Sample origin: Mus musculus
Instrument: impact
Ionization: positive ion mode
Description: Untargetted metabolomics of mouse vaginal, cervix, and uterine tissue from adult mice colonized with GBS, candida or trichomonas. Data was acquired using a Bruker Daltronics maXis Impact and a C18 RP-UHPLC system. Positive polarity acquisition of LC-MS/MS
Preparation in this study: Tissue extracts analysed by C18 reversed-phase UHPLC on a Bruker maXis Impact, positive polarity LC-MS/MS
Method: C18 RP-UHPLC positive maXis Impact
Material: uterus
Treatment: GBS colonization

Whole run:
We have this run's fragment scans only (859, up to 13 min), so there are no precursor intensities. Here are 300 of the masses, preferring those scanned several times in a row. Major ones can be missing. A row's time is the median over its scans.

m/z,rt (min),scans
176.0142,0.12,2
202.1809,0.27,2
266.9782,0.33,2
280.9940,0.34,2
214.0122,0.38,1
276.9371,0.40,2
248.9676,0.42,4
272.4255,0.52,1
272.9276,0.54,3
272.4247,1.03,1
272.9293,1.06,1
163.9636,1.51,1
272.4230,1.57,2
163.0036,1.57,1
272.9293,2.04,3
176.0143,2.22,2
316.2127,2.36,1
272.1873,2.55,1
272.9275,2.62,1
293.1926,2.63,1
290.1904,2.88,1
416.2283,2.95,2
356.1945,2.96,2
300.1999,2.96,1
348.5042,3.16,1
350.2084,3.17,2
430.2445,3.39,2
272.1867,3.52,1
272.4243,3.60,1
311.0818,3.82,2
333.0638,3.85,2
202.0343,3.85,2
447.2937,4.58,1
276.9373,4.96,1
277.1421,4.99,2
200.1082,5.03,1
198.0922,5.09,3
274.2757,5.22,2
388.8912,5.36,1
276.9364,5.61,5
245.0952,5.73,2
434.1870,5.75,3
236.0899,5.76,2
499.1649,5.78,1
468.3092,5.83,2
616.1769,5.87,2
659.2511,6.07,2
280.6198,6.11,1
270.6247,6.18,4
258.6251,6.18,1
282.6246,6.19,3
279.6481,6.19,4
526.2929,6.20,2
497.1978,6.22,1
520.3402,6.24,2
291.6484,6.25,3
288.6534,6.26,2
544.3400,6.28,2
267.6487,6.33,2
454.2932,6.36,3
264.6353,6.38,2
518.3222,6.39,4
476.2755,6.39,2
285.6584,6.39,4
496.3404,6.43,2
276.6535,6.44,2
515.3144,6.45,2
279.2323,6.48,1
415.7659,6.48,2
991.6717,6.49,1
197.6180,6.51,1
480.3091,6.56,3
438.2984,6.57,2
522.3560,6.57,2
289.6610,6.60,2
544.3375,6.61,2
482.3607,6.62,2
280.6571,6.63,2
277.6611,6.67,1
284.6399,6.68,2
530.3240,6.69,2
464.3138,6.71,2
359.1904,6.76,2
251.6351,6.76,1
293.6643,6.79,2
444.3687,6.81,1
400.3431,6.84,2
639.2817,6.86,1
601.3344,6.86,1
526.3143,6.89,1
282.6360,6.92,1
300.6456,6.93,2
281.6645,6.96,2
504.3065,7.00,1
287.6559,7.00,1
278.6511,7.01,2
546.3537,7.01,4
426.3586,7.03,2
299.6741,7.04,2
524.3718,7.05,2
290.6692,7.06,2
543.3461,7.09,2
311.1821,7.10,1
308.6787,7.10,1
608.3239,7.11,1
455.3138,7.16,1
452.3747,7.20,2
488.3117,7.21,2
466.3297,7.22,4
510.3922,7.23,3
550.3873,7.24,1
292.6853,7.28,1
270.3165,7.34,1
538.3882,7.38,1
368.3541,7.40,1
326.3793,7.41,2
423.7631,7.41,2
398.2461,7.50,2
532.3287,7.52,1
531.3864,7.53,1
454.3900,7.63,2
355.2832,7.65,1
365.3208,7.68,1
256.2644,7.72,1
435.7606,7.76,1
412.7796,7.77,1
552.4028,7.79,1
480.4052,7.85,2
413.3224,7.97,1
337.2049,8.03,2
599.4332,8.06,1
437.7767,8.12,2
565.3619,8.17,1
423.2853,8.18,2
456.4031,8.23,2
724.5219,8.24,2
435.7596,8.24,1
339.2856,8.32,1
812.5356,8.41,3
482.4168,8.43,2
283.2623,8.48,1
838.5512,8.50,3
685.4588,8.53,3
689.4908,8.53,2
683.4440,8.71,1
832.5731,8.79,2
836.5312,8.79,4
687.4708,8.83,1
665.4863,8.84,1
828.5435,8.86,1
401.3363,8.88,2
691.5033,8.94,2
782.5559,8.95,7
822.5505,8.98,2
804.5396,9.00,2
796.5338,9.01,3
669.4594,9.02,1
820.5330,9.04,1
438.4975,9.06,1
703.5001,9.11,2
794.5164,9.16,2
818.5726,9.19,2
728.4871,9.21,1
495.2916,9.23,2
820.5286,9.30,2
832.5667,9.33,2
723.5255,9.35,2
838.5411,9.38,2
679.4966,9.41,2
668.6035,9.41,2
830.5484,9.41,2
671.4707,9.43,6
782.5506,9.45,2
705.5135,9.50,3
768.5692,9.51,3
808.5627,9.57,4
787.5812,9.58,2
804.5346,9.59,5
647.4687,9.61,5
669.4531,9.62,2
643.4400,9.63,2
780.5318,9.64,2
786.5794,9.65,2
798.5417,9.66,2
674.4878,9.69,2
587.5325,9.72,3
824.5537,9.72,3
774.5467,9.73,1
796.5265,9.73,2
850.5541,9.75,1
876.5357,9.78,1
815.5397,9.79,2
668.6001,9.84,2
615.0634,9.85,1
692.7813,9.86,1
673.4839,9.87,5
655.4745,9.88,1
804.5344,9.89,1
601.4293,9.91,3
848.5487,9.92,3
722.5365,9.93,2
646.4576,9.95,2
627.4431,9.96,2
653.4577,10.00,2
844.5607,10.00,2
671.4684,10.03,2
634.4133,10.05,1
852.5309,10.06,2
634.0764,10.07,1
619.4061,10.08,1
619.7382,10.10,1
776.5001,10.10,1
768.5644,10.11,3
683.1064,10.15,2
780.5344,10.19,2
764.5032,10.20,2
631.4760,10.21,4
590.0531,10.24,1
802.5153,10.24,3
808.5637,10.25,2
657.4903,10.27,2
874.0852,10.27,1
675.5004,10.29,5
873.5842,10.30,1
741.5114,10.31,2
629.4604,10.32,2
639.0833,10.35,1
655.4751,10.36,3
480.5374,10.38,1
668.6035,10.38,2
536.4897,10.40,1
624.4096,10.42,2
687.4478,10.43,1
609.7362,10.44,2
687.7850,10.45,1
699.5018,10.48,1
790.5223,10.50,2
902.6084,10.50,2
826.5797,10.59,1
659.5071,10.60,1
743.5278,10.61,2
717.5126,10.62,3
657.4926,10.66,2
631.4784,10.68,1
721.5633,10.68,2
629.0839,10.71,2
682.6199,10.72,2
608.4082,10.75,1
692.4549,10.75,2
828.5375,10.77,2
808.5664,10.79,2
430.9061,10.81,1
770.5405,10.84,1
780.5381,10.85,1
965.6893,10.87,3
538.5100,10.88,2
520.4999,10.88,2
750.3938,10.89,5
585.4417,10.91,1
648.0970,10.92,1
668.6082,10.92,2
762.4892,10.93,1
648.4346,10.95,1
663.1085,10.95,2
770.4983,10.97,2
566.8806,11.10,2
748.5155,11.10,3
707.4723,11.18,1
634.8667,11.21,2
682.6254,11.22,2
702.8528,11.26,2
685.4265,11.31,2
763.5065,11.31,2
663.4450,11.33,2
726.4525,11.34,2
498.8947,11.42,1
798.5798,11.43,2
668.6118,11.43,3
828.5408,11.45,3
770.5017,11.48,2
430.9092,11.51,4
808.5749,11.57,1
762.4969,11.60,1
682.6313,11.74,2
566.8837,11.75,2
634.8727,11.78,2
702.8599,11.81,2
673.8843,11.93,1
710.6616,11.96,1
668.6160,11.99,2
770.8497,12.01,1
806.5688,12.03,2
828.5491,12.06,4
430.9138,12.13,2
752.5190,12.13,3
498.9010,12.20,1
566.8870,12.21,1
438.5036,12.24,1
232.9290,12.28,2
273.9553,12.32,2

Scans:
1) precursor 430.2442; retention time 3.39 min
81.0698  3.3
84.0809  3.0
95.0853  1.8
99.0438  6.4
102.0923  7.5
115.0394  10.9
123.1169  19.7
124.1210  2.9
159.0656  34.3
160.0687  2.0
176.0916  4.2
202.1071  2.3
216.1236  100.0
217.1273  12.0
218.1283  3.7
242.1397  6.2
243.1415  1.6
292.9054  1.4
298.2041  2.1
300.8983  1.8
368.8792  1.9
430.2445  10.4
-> Likely COC(=O)CCC(=O)OCCN1C(C)(C)CC(OC(=O)CCC(=O)OC)CC1(C)C (C21H35NO8, [M+H]+). Confidence 0.78. Class: Carboxylic acids and derivatives.
Chance of each structure for C21H35NO8 [M+H]+:
  COC(=O)CCC(=O)OCCN1C(C)(C)CC(OC(=O)CCC(=O)OC)CC1(C)C 0.78
  none of these 0.22

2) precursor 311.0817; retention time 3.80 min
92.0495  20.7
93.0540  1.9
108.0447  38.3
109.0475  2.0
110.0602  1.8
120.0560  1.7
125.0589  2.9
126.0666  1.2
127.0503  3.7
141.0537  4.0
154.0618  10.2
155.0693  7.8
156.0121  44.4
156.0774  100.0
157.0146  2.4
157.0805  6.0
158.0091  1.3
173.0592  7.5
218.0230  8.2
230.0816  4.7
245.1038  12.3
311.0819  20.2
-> Likely Sulfadimethoxine, COc1cc(NS(=O)(=O)c2ccc(N)cc2)nc(OC)n1 (C12H14N4O4S, [M+H]+). Confidence 0.79. Class: Benzene and substituted derivatives.
Chance of each structure for C12H14N4O4S [M+H]+:
  Sulfadimethoxine, COc1cc(NS(=O)(=O)c2ccc(N)cc2)nc(OC)n1 0.79
  sulphamoprine, COc1cc(OC)nc(NS(=O)(=O)c2ccc(N)cc2)n1 0.09
  Sulfadoxine, COc1ncnc(NS(=O)(=O)c2ccc(N)cc2)c1OC 0.05
  none of these 0.07

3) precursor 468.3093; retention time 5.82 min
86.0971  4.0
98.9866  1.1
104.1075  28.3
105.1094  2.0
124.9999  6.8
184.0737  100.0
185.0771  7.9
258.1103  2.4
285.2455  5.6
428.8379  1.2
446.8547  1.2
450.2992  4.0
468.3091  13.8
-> Fragments are those of a lysophosphatidylcholine. Mass fits LPC 14:0, C22H46NO7P, as [M+H]+.

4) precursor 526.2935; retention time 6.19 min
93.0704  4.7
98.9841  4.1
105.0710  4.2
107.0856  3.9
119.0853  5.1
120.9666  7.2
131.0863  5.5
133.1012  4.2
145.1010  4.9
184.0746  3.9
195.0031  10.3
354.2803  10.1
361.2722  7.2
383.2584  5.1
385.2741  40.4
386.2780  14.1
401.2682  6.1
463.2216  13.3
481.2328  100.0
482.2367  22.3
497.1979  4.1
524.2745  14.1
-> [M+H]+ of LPE 22:6, C27H44NO7P (rule-based lipid annotation).

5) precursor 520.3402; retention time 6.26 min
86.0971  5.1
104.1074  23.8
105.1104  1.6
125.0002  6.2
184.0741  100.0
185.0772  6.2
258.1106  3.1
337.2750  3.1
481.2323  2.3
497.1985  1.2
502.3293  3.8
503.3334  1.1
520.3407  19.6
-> Fragments are those of a lysophosphatidylcholine. Mass fits LPC 18:2, C26H50NO7P, as [M+H]+.

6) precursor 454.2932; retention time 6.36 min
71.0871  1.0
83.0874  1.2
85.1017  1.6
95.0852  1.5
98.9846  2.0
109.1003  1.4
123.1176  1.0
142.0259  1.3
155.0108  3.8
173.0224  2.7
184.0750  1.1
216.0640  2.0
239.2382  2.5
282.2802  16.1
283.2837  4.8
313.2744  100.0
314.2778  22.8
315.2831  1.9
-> lysophosphatidylethanolamine; LPE 16:0; C21H44NO7P; [M+H]+. Branching and the place of the chain on the backbone are not determined.

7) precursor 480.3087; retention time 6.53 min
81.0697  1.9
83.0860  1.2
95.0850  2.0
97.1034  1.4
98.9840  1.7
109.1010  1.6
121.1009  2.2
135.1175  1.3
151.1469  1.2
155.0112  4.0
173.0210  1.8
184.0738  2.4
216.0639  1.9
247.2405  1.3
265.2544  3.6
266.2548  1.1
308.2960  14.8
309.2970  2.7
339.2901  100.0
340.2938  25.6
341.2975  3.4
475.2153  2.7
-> Lipid: LPE 18:1 (C23H46NO7P, [M+H]+).

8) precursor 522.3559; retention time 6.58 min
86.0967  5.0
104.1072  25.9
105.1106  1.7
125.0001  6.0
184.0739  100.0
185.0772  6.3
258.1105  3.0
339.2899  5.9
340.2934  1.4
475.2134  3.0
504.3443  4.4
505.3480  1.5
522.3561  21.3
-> lysophosphatidylcholine; LPC 18:1; C26H52NO7P; [M+H]+.

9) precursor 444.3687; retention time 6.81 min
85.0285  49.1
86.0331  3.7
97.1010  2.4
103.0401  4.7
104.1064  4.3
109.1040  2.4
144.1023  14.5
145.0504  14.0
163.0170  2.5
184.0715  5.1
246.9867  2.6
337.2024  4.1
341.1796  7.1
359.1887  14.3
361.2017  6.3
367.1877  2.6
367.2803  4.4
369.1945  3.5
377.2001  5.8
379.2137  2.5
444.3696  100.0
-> [M+H]+ of CAR 18:0;O, C25H49NO5 (rule-based lipid annotation). Only the carbons, unsaturation and extra oxygens of the chain are known.

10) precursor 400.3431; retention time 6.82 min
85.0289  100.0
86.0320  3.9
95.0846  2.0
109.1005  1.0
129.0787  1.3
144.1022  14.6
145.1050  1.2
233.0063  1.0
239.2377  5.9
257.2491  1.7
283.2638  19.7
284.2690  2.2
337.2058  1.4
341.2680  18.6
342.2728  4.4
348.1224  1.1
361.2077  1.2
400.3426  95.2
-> CAR 16:0, C23H45NO4, [M+H]+; acylcarnitine by its class-specific fragments.

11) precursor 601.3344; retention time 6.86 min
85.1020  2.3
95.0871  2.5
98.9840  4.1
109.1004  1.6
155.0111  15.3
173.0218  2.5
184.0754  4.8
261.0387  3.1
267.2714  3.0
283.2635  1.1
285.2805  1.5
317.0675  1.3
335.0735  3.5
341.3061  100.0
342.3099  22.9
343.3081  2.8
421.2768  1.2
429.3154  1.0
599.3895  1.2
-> Probably LPI 18:0, C27H53O12P, as [M+H]+. Confidence 0.78.

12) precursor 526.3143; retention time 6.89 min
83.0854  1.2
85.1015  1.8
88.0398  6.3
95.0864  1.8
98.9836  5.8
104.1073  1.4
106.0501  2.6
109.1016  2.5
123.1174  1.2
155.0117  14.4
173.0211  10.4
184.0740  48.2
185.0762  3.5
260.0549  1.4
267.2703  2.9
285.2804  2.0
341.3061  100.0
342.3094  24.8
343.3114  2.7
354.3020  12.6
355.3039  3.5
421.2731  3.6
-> Tentatively the lipid LPS 18:0 (C24H48NO9P, [M+H]+). Confidence 0.57.

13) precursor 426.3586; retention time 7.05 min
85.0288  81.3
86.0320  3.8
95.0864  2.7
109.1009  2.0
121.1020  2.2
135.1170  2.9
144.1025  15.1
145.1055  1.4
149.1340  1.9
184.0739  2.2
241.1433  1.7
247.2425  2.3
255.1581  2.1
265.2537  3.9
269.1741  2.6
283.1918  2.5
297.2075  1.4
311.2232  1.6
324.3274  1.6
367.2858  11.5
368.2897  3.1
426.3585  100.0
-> C25H47NO4, seen as [M+H]+: CAR 18:1. The chain is known only by its carbons and double bonds.

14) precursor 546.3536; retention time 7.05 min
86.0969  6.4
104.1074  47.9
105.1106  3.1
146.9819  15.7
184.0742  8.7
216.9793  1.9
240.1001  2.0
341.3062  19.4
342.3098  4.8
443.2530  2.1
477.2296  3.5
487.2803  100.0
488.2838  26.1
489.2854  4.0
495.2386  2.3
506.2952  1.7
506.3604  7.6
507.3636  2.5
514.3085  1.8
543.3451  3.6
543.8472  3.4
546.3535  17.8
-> Tentative: LPC 18:0 (C26H54NO7P, [M+Na]+). The spectrum gives chain length, not branching or attachment site.

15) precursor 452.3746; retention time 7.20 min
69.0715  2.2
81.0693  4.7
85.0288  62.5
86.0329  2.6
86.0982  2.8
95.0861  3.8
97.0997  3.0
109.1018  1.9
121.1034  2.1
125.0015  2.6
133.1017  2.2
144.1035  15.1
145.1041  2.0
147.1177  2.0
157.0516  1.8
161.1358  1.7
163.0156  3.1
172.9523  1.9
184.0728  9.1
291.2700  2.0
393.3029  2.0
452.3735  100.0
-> Fragments are those of a acylcarnitine. Mass fits CAR 20:2, C27H49NO4, as [M+H]+.

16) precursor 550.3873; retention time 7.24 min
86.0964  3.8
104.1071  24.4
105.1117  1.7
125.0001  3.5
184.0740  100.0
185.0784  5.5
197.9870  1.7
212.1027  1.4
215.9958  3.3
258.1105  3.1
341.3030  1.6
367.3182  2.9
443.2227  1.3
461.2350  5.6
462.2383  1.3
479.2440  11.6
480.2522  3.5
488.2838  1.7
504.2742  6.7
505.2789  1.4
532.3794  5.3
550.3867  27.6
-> Lipid: LPC 20:1 (C28H56NO7P, [M+H]+).

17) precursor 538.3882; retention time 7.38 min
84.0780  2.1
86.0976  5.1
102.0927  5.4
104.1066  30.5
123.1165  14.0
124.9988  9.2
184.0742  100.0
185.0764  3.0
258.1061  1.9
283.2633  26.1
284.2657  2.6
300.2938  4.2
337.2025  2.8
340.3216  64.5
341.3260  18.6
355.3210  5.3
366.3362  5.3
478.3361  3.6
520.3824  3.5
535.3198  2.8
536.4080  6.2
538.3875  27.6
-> Level 3: LPC 19:0 | C27H56NO7P | [M+H]+. Branching and the place of the chain on the backbone are not determined.

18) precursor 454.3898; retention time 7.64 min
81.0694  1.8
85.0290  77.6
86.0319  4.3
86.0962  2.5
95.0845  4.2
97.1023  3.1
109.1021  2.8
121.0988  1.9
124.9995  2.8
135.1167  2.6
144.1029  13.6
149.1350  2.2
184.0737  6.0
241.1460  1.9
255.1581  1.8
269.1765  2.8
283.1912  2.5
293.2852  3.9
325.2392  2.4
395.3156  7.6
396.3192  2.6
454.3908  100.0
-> Lipid: CAR 20:1 (C27H51NO4, [M+H]+).

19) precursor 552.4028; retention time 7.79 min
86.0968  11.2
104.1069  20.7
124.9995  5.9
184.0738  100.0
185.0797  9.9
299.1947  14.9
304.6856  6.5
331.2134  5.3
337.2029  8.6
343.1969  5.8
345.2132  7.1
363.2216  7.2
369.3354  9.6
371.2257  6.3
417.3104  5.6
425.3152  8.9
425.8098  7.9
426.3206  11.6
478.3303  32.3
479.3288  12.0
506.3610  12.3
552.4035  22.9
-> Fragments are those of a lysophosphatidylcholine. Mass fits LPC 20:0, C28H58NO7P, as [M+H]+. The spectrum gives chain length, not branching or attachment site.

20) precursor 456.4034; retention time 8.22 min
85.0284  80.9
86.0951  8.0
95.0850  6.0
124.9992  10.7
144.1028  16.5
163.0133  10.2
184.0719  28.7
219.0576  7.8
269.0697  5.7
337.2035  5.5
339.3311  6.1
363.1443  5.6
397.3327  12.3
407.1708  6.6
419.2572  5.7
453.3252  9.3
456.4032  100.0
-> CAR 20:0, C27H53NO4, [M+H]+; acylcarnitine by its class-specific fragments. The spectrum gives chain length, not branching or attachment site.

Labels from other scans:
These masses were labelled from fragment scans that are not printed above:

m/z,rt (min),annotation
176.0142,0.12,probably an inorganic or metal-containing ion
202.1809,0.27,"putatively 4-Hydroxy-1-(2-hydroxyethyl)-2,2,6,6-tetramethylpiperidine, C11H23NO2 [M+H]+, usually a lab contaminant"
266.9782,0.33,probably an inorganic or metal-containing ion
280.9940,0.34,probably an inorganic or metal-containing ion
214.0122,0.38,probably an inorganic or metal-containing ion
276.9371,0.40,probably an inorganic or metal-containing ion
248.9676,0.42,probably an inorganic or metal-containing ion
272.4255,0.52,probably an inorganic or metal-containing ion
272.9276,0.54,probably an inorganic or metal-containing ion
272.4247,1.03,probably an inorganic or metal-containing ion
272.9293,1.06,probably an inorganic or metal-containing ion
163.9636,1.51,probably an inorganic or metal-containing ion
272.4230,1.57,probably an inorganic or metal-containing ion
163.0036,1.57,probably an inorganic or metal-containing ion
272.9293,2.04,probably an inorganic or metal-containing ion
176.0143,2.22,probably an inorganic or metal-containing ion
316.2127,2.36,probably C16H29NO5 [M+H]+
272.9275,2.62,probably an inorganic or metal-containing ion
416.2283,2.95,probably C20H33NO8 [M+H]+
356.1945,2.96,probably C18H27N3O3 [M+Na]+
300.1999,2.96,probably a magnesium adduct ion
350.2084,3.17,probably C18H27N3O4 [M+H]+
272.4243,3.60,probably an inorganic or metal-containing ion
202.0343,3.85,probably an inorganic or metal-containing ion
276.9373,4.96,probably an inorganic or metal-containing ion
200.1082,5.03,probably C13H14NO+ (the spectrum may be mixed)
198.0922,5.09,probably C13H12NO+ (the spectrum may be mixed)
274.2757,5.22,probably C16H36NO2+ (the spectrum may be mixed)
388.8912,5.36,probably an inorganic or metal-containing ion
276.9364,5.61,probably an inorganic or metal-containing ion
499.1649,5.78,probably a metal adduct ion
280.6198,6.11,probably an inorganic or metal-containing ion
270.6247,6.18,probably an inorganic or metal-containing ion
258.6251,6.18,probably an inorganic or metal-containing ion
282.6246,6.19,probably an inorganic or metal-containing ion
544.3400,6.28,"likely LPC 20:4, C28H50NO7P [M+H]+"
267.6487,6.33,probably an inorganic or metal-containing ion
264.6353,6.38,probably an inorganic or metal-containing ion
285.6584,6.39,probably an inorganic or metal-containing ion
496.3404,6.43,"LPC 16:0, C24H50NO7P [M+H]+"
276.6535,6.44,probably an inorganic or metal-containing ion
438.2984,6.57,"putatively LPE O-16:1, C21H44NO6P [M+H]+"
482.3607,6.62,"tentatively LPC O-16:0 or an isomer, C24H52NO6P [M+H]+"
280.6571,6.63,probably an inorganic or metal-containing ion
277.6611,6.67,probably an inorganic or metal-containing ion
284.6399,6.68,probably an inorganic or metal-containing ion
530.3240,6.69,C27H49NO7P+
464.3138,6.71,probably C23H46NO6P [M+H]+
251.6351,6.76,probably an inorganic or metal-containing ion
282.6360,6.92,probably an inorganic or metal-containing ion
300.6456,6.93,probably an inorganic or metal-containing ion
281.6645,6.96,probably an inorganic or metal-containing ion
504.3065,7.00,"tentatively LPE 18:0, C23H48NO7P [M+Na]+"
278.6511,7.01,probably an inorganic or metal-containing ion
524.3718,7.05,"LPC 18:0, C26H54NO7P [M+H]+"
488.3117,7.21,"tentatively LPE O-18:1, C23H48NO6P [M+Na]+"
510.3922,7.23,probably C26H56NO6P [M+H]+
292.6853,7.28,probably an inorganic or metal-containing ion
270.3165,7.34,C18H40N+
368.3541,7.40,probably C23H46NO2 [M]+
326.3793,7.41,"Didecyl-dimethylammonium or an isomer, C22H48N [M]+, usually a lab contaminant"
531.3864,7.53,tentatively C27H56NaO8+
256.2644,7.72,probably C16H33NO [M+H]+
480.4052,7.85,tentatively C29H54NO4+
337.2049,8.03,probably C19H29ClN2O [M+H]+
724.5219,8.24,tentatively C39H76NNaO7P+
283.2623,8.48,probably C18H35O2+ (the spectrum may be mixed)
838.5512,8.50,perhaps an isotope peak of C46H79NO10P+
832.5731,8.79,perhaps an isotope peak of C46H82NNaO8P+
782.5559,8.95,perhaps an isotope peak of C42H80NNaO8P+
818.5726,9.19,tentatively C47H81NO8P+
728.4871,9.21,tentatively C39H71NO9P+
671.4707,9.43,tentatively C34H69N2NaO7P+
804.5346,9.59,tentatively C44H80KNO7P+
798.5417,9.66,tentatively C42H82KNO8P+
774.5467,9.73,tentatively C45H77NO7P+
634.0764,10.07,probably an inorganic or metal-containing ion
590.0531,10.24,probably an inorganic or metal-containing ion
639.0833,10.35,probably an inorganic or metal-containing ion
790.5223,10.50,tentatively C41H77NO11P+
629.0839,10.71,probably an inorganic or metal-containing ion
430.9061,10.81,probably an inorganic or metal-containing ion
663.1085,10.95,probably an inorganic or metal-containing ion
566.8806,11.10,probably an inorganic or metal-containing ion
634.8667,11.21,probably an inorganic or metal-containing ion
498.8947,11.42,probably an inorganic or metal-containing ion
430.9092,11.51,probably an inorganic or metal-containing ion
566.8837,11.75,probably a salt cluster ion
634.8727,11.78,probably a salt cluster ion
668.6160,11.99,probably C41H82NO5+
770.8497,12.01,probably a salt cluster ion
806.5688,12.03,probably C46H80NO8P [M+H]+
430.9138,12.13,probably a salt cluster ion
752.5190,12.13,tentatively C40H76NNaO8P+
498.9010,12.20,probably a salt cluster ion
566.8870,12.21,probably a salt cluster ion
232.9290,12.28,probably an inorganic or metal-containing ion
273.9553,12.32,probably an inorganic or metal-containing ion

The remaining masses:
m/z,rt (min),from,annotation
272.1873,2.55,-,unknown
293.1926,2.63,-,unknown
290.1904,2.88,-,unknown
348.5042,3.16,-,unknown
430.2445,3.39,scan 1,"likely COC(=O)CCC(=O)OCCN1C(C)(C)CC(OC(=O)CCC(=O)OC)CC1(C)C, C21H35NO8 [M+H]+, usually a lab contaminant"
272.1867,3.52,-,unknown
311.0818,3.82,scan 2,"likely Sulfadimethoxine, C12H14N4O4S [M+H]+, often an added standard"
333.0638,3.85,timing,"probably [M+Na]+ of the molecule that gives 311.0818 (likely Sulfadimethoxine), often an added standard"
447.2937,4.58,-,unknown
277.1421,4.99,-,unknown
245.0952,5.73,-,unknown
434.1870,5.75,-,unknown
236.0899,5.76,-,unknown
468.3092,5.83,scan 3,"LPC 14:0, C22H46NO7P [M+H]+"
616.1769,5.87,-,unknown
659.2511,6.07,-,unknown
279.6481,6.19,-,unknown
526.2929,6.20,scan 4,"LPE 22:6, C27H44NO7P [M+H]+"
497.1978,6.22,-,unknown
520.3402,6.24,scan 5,"LPC 18:2, C26H50NO7P [M+H]+"
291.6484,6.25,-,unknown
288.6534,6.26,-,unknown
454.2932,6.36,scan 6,"LPE 16:0, C21H44NO7P [M+H]+"
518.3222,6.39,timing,probably [M+Na]+ of the molecule that gives 496.3404 (LPC 16:0)
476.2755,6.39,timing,probably [M+Na]+ of the molecule that gives 454.2932 (LPE 16:0)
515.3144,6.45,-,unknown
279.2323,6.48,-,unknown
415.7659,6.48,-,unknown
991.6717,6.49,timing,probably [2M+H]+ of the molecule that gives 496.3404 (LPC 16:0)
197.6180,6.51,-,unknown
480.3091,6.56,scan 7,"LPE 18:1, C23H46NO7P [M+H]+"
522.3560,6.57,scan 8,"LPC 18:1, C26H52NO7P [M+H]+"
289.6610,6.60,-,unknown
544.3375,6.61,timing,probably [M+Na]+ of the molecule that gives 522.3560 (LPC 18:1)
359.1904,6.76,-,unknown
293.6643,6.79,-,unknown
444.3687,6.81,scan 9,"CAR 18:0;O, C25H49NO5 [M+H]+"
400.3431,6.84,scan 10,"CAR 16:0, C23H45NO4 [M+H]+"
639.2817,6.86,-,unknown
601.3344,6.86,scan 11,"likely LPI 18:0, C27H53O12P [M+H]+"
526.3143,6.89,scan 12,"tentatively LPS 18:0, C24H48NO9P [M+H]+"
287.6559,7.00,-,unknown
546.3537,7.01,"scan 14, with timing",probably [M+Na]+ of the molecule that gives 524.3718 (LPC 18:0)
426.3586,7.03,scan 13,"putatively CAR 18:1, C25H47NO4 [M+H]+"
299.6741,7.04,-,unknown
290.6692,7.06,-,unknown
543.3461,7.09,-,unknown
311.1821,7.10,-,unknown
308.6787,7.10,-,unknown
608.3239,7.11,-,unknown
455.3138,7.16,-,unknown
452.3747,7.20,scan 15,"CAR 20:2, C27H49NO4 [M+H]+"
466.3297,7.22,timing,probably [M+H]+ of the molecule that gives 488.3117 (tentatively LPE O-18:1)
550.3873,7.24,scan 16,"LPC 20:1, C28H56NO7P [M+H]+"
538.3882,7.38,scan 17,"LPC 19:0, C27H56NO7P [M+H]+"
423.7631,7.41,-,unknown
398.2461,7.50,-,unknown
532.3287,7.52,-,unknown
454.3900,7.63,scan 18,"CAR 20:1, C27H51NO4 [M+H]+"
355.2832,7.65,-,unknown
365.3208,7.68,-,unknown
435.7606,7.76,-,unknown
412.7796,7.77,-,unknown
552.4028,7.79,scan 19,"LPC 20:0, C28H58NO7P [M+H]+"
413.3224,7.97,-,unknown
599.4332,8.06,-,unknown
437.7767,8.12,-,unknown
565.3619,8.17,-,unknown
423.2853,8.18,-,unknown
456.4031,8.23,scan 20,"CAR 20:0, C27H53NO4 [M+H]+"
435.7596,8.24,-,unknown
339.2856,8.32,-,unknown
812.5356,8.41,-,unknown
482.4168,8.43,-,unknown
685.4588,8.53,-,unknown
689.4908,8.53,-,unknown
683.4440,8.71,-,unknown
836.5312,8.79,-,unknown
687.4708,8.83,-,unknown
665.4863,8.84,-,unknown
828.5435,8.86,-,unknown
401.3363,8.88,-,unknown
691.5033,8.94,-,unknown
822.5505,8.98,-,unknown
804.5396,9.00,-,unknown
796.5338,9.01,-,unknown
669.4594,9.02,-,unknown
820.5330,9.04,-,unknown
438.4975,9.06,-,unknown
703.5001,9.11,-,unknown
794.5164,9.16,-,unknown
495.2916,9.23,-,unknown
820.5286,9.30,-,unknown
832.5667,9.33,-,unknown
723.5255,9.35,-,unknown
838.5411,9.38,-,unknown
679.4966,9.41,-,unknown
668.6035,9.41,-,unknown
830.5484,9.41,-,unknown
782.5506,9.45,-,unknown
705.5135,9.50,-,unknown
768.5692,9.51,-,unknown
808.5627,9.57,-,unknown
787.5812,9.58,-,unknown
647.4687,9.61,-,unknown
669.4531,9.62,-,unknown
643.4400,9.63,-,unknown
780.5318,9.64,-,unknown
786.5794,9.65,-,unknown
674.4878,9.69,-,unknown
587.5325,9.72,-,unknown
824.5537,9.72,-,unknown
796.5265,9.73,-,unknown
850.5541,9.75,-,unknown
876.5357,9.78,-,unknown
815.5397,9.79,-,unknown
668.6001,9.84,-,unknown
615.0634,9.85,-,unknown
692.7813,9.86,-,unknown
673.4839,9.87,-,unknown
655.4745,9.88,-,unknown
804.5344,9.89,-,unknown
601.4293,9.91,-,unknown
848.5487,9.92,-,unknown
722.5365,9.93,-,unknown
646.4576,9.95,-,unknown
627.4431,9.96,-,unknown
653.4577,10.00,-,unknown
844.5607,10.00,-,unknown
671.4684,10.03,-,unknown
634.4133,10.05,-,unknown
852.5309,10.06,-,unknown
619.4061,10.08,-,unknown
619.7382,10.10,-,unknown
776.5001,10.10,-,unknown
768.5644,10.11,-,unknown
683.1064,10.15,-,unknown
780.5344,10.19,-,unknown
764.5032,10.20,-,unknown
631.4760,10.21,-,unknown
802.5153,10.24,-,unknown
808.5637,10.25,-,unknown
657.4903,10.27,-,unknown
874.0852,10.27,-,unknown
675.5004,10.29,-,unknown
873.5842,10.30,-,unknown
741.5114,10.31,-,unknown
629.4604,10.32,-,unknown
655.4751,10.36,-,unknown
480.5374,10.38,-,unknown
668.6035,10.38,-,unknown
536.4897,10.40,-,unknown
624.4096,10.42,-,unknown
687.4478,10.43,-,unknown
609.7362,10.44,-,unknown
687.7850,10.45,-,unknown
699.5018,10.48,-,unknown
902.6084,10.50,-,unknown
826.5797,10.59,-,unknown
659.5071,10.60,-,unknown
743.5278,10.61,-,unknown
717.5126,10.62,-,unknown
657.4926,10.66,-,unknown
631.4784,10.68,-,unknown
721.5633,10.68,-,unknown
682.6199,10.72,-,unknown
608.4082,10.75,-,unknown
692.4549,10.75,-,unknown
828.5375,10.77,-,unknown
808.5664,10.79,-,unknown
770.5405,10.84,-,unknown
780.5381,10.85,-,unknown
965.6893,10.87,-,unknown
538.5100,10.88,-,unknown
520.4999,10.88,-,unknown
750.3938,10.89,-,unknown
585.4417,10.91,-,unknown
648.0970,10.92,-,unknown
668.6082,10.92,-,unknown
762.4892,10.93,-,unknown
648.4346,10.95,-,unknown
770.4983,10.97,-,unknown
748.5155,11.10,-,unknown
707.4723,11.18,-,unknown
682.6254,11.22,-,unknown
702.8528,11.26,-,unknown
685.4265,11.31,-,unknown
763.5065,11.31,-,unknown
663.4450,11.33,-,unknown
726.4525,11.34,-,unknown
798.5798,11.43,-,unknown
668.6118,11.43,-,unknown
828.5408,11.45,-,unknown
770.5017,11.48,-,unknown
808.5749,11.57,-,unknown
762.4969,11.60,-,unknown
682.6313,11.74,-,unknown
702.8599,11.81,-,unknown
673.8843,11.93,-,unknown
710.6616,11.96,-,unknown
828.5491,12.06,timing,probably [M+Na]+ of the molecule that gives 806.5688 (C46H80NO8P)
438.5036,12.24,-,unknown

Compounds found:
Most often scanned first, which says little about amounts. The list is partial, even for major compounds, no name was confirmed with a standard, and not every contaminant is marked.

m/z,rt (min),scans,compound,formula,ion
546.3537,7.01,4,LPC 18:0,C26H54NO7P,probably [M+Na]+
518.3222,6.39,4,LPC 16:0,C24H50NO7P,probably [M+Na]+
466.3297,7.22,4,tentatively LPE O-18:1,C23H48NO6P,probably [M+H]+
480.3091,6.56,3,LPE 18:1,C23H46NO7P,[M+H]+
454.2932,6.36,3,LPE 16:0,C21H44NO7P,[M+H]+
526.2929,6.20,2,LPE 22:6,C27H44NO7P,[M+H]+
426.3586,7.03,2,putatively CAR 18:1,C25H47NO4,[M+H]+
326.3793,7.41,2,"Didecyl-dimethylammonium or an isomer, usually a lab contaminant",C22H48N,[M]+
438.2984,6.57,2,putatively LPE O-16:1,C21H44NO6P,[M+H]+
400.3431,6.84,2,CAR 16:0,C23H45NO4,[M+H]+
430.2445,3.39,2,"likely COC(=O)CCC(=O)OCCN1C(C)(C)CC(OC(=O)CCC(=O)OC)CC1(C)C, usually a lab contaminant",C21H35NO8,[M+H]+
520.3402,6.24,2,LPC 18:2,C26H50NO7P,[M+H]+
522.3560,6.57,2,LPC 18:1,C26H52NO7P,[M+H]+
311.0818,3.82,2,"likely Sulfadimethoxine, often an added standard",C12H14N4O4S,[M+H]+
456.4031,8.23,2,CAR 20:0,C27H53NO4,[M+H]+
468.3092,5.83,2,LPC 14:0,C22H46NO7P,[M+H]+
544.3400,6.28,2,likely LPC 20:4,C28H50NO7P,[M+H]+
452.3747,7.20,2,CAR 20:2,C27H49NO4,[M+H]+
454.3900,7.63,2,CAR 20:1,C27H51NO4,[M+H]+
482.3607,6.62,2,tentatively LPC O-16:0 or an isomer,C24H52NO6P,[M+H]+
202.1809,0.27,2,"putatively 4-Hydroxy-1-(2-hydroxyethyl)-2,2,6,6-tetramethylpiperidine, usually a lab contaminant",C11H23NO2,[M+H]+
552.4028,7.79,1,LPC 20:0,C28H58NO7P,[M+H]+
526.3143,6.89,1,tentatively LPS 18:0,C24H48NO9P,[M+H]+
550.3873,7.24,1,LPC 20:1,C28H56NO7P,[M+H]+
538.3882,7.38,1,LPC 19:0,C27H56NO7P,[M+H]+
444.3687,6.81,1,CAR 18:0;O,C25H49NO5,[M+H]+
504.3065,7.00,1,tentatively LPE 18:0,C23H48NO7P,[M+Na]+
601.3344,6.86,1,likely LPI 18:0,C27H53O12P,[M+H]+